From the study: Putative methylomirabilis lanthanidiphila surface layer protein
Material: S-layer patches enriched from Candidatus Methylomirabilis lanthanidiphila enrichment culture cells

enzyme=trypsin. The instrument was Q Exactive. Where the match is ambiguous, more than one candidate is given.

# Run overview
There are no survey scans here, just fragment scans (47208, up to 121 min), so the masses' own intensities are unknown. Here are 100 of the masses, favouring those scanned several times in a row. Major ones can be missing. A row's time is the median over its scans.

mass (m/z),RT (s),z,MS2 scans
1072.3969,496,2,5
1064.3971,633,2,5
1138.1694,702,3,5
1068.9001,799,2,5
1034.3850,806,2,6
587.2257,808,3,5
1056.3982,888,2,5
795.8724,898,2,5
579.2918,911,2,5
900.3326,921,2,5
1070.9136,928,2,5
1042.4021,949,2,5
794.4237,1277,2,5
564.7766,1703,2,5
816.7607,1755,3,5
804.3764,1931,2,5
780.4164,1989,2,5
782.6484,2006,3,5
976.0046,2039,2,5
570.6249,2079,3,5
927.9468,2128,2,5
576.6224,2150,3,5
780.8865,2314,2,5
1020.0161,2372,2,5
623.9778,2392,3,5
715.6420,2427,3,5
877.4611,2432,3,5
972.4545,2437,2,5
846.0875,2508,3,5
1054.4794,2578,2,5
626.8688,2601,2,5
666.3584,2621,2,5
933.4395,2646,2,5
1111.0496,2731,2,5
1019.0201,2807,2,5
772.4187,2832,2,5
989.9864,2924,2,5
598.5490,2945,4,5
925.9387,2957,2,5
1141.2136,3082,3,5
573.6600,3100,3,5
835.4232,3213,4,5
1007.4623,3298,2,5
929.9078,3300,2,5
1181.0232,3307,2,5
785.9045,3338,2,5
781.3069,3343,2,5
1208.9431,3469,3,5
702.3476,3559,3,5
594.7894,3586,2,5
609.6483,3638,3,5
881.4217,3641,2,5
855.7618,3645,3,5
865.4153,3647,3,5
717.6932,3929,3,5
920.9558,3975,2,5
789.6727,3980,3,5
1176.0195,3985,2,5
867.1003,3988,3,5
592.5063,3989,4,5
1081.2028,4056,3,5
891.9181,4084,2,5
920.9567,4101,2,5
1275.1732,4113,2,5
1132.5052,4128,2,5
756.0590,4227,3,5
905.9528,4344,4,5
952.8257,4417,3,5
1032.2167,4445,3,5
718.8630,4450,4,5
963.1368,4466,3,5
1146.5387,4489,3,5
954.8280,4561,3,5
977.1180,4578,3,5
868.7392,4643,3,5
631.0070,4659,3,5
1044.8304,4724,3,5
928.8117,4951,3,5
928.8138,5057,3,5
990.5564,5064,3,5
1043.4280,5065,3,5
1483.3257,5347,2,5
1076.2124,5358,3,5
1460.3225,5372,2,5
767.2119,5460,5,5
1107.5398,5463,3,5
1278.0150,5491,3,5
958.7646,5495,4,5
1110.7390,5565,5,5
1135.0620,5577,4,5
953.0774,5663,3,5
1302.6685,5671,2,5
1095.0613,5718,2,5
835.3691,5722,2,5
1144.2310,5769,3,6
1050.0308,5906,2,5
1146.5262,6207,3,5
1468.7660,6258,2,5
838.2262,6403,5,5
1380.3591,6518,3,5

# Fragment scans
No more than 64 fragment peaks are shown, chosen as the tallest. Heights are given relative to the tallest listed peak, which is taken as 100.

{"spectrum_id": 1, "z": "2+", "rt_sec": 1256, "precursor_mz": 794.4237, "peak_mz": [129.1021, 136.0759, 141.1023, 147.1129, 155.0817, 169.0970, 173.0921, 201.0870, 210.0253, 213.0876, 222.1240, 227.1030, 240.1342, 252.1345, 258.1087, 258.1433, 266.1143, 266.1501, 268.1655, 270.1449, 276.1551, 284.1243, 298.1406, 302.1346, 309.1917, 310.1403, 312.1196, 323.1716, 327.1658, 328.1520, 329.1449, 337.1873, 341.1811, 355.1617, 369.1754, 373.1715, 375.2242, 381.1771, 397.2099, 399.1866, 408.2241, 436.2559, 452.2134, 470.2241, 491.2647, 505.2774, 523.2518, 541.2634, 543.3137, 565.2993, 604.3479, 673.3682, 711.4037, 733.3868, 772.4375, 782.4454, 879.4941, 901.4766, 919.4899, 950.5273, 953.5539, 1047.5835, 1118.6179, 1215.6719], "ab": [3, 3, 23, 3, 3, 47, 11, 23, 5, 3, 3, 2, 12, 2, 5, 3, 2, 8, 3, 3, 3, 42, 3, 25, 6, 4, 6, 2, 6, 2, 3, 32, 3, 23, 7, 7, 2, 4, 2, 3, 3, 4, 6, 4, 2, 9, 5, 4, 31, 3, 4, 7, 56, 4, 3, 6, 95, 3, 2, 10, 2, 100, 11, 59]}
Fragment assignments: y11 = 1047.5835, y9 = 879.4941, y13 = 1215.6719, y7 = 711.4037, int(AP) = 169.0970, b3-H2O = 284.1243, int(APAP) = 337.1873, y5 = 543.3137, b3 = 302.1346, b4-H2O = 355.1617, int(AP-CO) = 141.1023, b2 = 201.0870, int(APA) = 240.1342, y12 = 1118.6179, a2 = 173.0921, y10 = 950.5273, int(PAPAPA) = 505.2774, int(PAP) = 266.1501, b4 = 373.1715, y8 = 782.4454, b5-H2O = 452.2134, b6-H2O = 523.2518, b6 = 541.2634, int(PAPAV) = 436.2559, b5 = 470.2241, y1-H2O = 129.1021, int(TAPA) = 341.1811, y2-H2O = 258.1433, int(ETAP) = 399.1866, y1 = 147.1129, y2 = 276.1551, int(PAPAVE) = 565.2993, int(TAP) = 270.1449, int(PAV) = 268.1655, y3 = 375.2242, int(PAVE) = 397.2099, int(TAP-H2O) = 252.1345
Hits:
#1 AETAPAPAPAPAPAVEK - 99%

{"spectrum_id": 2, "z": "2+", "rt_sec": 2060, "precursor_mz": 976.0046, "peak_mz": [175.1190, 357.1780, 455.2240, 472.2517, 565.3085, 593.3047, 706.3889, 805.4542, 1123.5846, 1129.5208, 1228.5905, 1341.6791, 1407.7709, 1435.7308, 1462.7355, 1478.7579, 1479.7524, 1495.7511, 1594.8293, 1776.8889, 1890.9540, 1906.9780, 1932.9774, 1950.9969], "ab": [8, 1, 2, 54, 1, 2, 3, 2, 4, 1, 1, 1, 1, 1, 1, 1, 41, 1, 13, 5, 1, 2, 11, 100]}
Fragment assignments: precursor = 1950.9969, y4 = 472.2517, b14 = 1479.7524, y14 = 1594.8293, y1 = 175.1190, b17 = 1776.8889, b7 = 706.3889, b6 = 593.3047, b8 = 805.4542, y4-NH3 = 455.2240, b14-NH3 = 1462.7355, y10-NH3 = 1129.5208, y12-NH3 = 1341.6791, b4 = 357.1780, a6 = 565.3085, y11-NH3 = 1228.5905, y13 = 1495.7511
Hits:
#1 GALDVHLVTNSTRDPAER - 90%

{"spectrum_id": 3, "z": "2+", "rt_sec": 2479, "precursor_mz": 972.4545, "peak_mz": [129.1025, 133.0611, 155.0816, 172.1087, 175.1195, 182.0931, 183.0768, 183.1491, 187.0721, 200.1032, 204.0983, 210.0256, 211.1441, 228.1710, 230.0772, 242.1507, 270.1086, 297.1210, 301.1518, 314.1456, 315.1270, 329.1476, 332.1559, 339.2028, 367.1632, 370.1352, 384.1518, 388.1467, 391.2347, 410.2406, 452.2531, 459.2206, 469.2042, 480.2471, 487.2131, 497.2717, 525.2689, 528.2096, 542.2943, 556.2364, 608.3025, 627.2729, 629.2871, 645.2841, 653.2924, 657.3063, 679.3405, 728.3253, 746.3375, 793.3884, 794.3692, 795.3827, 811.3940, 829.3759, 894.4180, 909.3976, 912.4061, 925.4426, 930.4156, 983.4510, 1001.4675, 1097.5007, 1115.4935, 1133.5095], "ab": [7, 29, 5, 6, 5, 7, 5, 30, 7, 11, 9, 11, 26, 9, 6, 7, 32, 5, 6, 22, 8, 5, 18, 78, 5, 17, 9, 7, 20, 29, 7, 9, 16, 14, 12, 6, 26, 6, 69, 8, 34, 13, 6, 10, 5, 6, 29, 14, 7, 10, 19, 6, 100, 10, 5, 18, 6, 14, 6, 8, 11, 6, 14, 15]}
Fragment assignments: y8 = 811.3940, int(PLQ) = 339.2028, y5 = 542.2943, int(PGDPLQ) = 608.3025, int(PGD) = 270.1086, int(PL-CO) = 183.1491, y1 = 133.0611, int(PLQA) = 410.2406, y5-NH3 = 525.2689, int(PL) = 211.1441, y3-H2O = 314.1456, y8-NH3 = 794.3692, y3 = 332.1559, b5-H2O = 370.1352, b6-H2O = 469.2042, b13 = 1133.5095, b13-H2O = 1115.4935, y9 = 925.4426, b9-H2O = 728.3253, int(PGDPL) = 480.2471, b8-H2O = 627.2729, b6 = 487.2131, int(QA) = 200.1032, b10-H2O = 829.3759, y8-H2O = 793.3884, b8 = 645.2841, a6 = 459.2206, int(NPGD) = 384.1518, y2 = 204.0983, b7-H2O = 556.2364, y3-NH3 = 315.1270, b5 = 388.1467, b9 = 746.3375, int(LQ) = 242.1507, y2-NH3 = 187.0721, int(DGG) = 230.0772, int(GGVS) = 301.1518, b11-H2O = 930.4156, int(QA-CO) = 172.1087, int(DGGV) = 329.1476, int(PG) = 155.0816, int(PGDP) = 367.1632
Hits:
#1 SADGGVSATTTANPGDPLQAN - 99%

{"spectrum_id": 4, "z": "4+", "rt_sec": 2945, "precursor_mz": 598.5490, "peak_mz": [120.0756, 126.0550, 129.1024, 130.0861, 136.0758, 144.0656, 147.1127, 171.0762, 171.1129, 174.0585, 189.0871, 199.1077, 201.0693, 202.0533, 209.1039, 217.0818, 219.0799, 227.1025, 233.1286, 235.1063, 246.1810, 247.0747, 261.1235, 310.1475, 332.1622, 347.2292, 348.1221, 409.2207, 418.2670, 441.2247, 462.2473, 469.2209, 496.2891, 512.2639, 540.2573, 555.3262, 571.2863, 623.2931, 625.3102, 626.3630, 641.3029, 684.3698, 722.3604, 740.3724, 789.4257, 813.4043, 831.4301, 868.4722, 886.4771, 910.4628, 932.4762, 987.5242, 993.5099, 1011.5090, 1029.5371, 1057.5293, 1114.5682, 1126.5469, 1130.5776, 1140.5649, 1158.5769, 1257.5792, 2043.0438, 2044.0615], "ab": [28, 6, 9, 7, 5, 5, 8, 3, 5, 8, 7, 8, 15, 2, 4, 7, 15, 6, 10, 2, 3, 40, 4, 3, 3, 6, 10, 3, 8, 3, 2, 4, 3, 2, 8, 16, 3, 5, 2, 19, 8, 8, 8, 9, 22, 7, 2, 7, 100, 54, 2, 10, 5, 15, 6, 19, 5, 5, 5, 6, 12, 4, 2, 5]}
Fragment assignments: y8 = 886.4771, b2 = 247.0747, y7 = 789.4257, y6 = 626.3630, y5 = 555.3262, a2 = 219.0799, int(PY-CO) = 233.1286, b3 = 348.1221, y9 = 987.5242, y1-H2O = 129.1024, int(PYAHAT) = 641.3029, int(TP) = 199.1077, y4 = 418.2670, y1 = 147.1127, int(PYAHA) = 540.2573, y1-NH3 = 130.0861, int(DT) = 217.0818, int(DT-CO) = 189.0871, y8-H2O = 868.4722, y3 = 347.2292, int(PE) = 227.1025, int(TP-CO) = 171.1129, y18 = 2044.0615, immonium Y = 136.0758, int(PY) = 261.1235, int(AH) = 209.1039, int(PYAH) = 469.2209, b11 = 1257.5792, int(PYA) = 332.1622, int(PELR) = 496.2891, int(HATV) = 409.2207, y2 = 246.1810, y11²⁺ = 625.3102, int(YA) = 235.1063
Hits:
#1 MDTPELRPTTDFTPYAHATVK - 99%

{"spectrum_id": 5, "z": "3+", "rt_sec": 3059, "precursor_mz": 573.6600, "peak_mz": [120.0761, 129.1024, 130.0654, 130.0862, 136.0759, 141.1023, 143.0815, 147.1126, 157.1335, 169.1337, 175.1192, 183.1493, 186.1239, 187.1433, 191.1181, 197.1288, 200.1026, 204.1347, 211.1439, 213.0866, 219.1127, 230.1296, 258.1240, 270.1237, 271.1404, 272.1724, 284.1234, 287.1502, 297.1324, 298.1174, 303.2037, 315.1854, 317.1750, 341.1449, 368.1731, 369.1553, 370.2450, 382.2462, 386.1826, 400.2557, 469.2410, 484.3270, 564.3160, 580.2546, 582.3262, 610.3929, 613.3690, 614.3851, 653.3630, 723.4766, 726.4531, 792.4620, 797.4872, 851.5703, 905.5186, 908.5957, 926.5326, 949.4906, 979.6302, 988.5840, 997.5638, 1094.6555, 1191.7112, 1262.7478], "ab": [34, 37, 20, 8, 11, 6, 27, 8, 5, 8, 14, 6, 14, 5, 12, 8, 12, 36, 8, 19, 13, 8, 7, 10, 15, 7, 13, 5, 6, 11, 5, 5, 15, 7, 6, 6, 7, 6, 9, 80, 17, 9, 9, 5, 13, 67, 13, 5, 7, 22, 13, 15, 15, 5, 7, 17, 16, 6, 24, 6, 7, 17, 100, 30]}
Fragment assignments: y12 = 1191.7112, y4 = 400.2557, y6 = 610.3929, y1-H2O = 129.1024, y2 = 204.1347, y13 = 1262.7478, b2 = 143.0815, y10 = 979.6302, y7 = 723.4766, int(PN[+0.9840]) = 213.0866, y9 = 908.5957, y11 = 1094.6555, int(PN[+0.9840]AGK) = 469.2410, b3 = 271.1404, y2-H2O = 186.1239, int(PN[+0.9840]AGKL) = 582.3262, int(APN[+0.9840]) = 284.1234, int(AQ) = 200.1026, int(AQW) = 386.1826, int(WA-CO) = 230.1296, y1-NH3 = 130.0862, int(PV-CO) = 169.1337, int(PV) = 197.1288, y1 = 147.1126, int(LP) = 211.1439, int(PN[+0.9840]AG) = 341.1449, int(AGKL) = 370.2450, int(WA) = 258.1240, y4-H2O = 382.2462, int(LP-CO) = 183.1493, y3 = 303.2037, y8 = 851.5703
Hits:
#1 AAQWAPN[+0.9840]AGKLPLPVGK - 99%

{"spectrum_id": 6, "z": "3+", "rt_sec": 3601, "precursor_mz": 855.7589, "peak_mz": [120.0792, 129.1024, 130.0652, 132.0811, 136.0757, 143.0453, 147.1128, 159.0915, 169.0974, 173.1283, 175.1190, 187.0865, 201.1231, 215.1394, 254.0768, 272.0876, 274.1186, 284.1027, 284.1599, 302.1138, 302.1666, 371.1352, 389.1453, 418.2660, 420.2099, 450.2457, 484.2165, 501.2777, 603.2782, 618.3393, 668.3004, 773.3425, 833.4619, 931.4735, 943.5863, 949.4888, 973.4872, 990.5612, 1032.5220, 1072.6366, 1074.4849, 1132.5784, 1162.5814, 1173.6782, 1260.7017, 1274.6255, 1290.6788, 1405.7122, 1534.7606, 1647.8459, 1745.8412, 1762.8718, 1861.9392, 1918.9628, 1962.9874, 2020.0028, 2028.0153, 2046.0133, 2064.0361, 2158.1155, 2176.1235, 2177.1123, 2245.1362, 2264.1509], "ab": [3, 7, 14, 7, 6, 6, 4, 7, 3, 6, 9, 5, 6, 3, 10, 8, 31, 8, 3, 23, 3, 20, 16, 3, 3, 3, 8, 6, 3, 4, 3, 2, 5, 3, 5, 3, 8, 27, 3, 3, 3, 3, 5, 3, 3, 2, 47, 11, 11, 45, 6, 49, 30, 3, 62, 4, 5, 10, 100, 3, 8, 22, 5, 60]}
Fragment assignments: y18 = 2064.0361, y17 = 1962.9874, y20 = 2264.1509, y15 = 1762.8718, y14 = 1647.8459, a2 = 274.1186, y16 = 1861.9392, b2 = 302.1138, y19 = 2177.1123, b3-H2O = 371.1352, b3 = 389.1453, y12 = 1405.7122, y13 = 1534.7606, y18-H2O = 2046.0133, y1 = 175.1190, y17-NH3²⁺ = 973.4872, b4-H2O = 484.2165, b2-H2O = 284.1027, immonium W = 159.0915, y4 = 501.2777, int(SL-CO) = 173.1283, int(SL) = 201.1231, immonium Y = 136.0757, y15-NH3 = 1745.8412, y18²⁺ = 1032.5220, b5 = 603.2782, int(LT) = 215.1394, y20²⁺ = 1132.5784, y16²⁺ = 931.4735
Hits:
#1 DWSLTTVDLEN[+0.9840]KGDAYVRPTQR - 98%

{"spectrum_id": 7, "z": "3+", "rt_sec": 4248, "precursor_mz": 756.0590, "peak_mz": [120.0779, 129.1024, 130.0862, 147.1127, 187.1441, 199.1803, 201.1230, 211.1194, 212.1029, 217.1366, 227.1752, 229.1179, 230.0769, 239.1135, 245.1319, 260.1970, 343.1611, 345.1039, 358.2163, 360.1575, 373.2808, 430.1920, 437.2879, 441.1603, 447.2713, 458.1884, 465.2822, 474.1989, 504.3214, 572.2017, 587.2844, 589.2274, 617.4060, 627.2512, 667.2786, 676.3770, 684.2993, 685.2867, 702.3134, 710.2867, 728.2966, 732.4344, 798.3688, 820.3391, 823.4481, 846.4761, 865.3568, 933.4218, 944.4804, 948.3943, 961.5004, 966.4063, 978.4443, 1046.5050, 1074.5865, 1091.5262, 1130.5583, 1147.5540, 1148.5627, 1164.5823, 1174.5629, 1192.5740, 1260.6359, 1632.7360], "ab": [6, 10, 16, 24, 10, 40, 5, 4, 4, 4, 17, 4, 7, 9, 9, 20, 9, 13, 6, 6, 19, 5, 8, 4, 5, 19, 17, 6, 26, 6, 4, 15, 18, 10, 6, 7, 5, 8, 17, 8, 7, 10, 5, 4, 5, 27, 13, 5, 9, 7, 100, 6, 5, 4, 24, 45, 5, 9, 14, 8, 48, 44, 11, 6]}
Fragment assignments: y8 = 961.5004, b11-H2O = 1174.5629, b10 = 1091.5262, b11 = 1192.5740, a2 = 199.1803, y7 = 846.4761, y4 = 504.3214, y9 = 1074.5865, y1 = 147.1127, y2 = 260.1970, y3 = 373.2808, int(LDND) = 458.1884, y5 = 617.4060, b2 = 227.1752, b4 = 465.2822, y1-NH3 = 130.0862, int(DND) = 345.1039, int(PNFNGN[-17.0265]) = 627.2512, y3²⁺ = 187.1441, y1-H2O = 129.1024, y6 = 732.4344, int(IM) = 245.1319, int(LDN) = 343.1611, y8-NH3 = 944.4804, int(TH) = 239.1135, a4 = 437.2879, a11 = 1164.5823, int(DN) = 230.0769, b6 = 676.3770, b15-NH3 = 1632.7360, int(NDIM) = 474.1989, int(DIM) = 360.1575, int(IML) = 358.2163, b4-H2O = 447.2713, b7 = 823.4481, int(LD-CO) = 201.1230, int(LD) = 229.1179, int(IM-CO) = 217.1366, int(TH-CO) = 211.1194, int(PN) = 212.1029
Hits:
#1 IITHPNFNGN[-17.0265]TLDNDIMLIK - 35%
#2 IITHPNFN[-17.0265]GNTLDNDIMLIK - 35%
#3 other - 30%
Too few site-determining ions to place the modification firmly.

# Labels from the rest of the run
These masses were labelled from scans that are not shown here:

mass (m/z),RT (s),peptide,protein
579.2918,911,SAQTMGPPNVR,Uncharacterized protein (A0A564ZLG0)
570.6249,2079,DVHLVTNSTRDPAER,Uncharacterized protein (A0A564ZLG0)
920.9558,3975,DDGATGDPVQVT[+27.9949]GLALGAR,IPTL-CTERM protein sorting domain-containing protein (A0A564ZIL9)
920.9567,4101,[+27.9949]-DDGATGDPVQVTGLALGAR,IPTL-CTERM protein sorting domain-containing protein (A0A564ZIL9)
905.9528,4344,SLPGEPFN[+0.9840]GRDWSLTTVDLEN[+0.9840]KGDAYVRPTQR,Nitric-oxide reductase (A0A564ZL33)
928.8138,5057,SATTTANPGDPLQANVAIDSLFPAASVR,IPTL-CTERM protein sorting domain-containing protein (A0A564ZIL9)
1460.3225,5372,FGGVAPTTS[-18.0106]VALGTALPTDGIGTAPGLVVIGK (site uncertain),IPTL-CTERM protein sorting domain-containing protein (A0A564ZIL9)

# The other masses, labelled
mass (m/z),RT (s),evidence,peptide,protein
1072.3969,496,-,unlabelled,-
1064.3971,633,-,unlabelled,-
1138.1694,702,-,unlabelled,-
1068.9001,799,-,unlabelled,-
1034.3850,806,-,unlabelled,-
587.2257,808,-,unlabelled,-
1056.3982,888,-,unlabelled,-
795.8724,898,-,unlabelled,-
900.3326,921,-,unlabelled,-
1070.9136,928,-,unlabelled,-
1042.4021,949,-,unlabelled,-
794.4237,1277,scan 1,AETAPAPAPAPAPAVEK,Histone (A0A564ZN54)
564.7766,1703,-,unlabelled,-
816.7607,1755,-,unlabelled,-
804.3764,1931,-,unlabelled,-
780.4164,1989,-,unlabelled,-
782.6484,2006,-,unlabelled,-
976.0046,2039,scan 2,GALDVHLVTNSTRDPAER,Uncharacterized protein (A0A564ZLG0)
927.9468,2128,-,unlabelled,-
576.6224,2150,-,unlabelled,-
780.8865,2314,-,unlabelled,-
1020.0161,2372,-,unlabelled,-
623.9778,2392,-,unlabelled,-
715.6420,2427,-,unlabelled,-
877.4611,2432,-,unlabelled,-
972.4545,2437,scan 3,SADGGVSATTTANPGDPLQAN,IPTL-CTERM protein sorting domain-containing protein (A0A564ZIL9)
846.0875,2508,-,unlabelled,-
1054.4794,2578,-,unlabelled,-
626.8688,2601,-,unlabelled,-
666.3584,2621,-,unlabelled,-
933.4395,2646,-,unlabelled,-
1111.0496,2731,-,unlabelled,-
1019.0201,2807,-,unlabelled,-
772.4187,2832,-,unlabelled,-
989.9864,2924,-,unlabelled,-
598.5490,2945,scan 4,MDTPELRPTTDFTPYAHATVK,Methane monooxygenase (A0A564ZMG2)
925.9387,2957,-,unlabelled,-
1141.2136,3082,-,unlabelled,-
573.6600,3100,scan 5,AAQWAPN[+0.9840]AGKLPLPVGK,Methane monooxygenase (A0A564ZMU9)
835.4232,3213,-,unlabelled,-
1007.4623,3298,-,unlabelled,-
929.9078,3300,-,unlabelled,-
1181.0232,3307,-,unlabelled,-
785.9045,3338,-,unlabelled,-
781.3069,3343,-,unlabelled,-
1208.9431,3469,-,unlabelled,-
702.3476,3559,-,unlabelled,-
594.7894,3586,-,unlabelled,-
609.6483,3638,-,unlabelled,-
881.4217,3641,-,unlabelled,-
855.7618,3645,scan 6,DWSLTTVDLEN[+0.9840]KGDAYVRPTQR,Nitric-oxide reductase (A0A564ZL33)
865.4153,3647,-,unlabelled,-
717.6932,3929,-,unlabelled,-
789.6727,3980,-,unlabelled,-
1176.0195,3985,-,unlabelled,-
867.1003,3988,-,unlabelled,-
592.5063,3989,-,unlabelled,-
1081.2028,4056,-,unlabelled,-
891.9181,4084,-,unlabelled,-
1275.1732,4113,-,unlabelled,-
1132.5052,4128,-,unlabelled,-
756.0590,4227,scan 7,IITHPNFNGN[-17.0265]TLDNDIMLIK (only a guess),"Trypsin (P00761) of Sus scrofa, a contaminant, if the peptide is right"
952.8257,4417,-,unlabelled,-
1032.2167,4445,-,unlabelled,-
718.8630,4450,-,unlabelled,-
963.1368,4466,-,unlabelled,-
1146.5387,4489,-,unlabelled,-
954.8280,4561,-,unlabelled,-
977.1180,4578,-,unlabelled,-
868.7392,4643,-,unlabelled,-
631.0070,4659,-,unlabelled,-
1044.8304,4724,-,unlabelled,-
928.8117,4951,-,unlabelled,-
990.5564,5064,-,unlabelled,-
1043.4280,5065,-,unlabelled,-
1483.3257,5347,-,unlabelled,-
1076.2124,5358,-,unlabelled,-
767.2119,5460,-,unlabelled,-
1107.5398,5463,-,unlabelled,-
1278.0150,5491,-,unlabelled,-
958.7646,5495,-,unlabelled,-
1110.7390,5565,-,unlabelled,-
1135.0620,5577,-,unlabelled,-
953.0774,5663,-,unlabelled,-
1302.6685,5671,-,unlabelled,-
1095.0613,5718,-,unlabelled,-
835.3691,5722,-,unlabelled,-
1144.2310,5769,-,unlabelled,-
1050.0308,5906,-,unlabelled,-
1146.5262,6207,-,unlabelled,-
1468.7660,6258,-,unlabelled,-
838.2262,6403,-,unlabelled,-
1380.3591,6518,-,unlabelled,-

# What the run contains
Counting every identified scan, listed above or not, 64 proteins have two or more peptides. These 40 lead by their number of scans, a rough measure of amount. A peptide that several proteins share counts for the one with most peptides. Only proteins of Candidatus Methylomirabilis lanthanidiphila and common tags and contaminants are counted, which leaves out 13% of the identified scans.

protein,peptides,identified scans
"IPTL-CTERM protein sorting domain-containing protein (MELA_00855, A0A564ZIL9)",82,1080
"Uncharacterized protein (MELA_02082, A0A564ZLG0)",33,267
"Trypsin (P00761, Sus scrofa), a common contaminant",24,240
"Nitric-oxide reductase (MELA_02434, A0A564ZL33)",26,187
"Ammonia monooxygenase (MELA_02442, A0A564ZNC4)",12,119
"Methane monooxygenase (MELA_02441, A0A564ZMG2)",18,94
"Keratin, type II cytoskeletal 1 (KRT1, P04264, Homo sapiens), a common contaminant",24,50
"Nitric-oxide reductase (MELA_02433, A0A564ZL32)",11,48
"Glutamine synthetase (glnA, A0A564ZKI3)",12,45
"Methane monooxygenase (MELA_03065, A0A564ZMU9)",6,44
"Keratin, type I cytoskeletal 10 (KRT10, P13645, Homo sapiens), a common contaminant",19,41
"Lysozyme C (LYZ, P00698, Gallus gallus), a common contaminant",3,34
"Keratin, type I cytoskeletal 9 (KRT9, P35527, Homo sapiens), a common contaminant",17,32
"Keratin, type II cytoskeletal 2 epidermal (KRT2, P35908, Homo sapiens), a common contaminant",11,19
"Nitrite reductase (MELA_00586, A0A564ZFX2)",10,19
"Curli production assembly/transport component CsgG (MELA_01068, A0A564ZHC2)",5,19
"Elongation factor Tu (tuf_3, A0A564ZMV7)",5,16
"Chaperonin GroEL (groEL, A0A564ZLJ9)",9,12
"Uncharacterized protein (MELA_02953, A0A564ZMJ8)",3,11
"Membrane protein YdgH (ydgH, A0A564ZPE4)",7,10
"K(+)-insensitive pyrophosphate-energized proton pump (hppA, A0A564ZGI0)",7,10
"NAD(P) transhydrogenase subunit beta (MELA_03047, A0A564ZPR8)",6,10
"Ammonium transporter (MELA_01474, A0A564ZKM4)",4,10
"Tungsten-containing formylmethanofuran dehydrogenase 2 subunit B (MELA_02744, A0A564ZNV5)",3,10
"5,6,7,8-tetrahydromethanopterin hydro-lyase (MELA_02741, A0A564ZLY3)",3,9
"ABC transporter permease (MELA_00467, A0A564ZHG0)",5,7
"Histone (MELA_02465, A0A564ZL73)",4,7
"NADH dehydrogenase (MELA_00379, A0A564ZFA3)",3,7
"Transcriptional regulator (MELA_02604, A0A564ZLK9)",2,7
"Pyruvate, phosphate dikinase (MELA_01454, A0A564ZKJ7)",6,6
"Cytochrome c-type biogenesis protein cycK (MELA_02502, A0A564ZLY4)",5,6
"Methanol dehydrogenase (MELA_00916, A0A564ZHB1)",5,6
"Histone (MELA_02466, A0A564ZN54)",3,6
"DNA-directed RNA polymerase subunit beta (rpoB, A0A564ZMJ9)",5,5
"NADH dehydrogenase subunit L (MELA_00378, A0A564ZFG0)",4,5
"Phosphate-selective porin O and P (MELA_02437, A0A564ZLJ6)",3,5
"Metal-binding protein SmbP (smbP_1, A0A564ZH18)",3,5
"Keratin, type I cytoskeletal 16 (KRT16, P08779, Homo sapiens), a common contaminant",4,4
"Membrane protein (MELA_02078, A0A564ZKI2)",4,4
"Membrane protein (MELA_00894, A0A564ZGP8)",4,4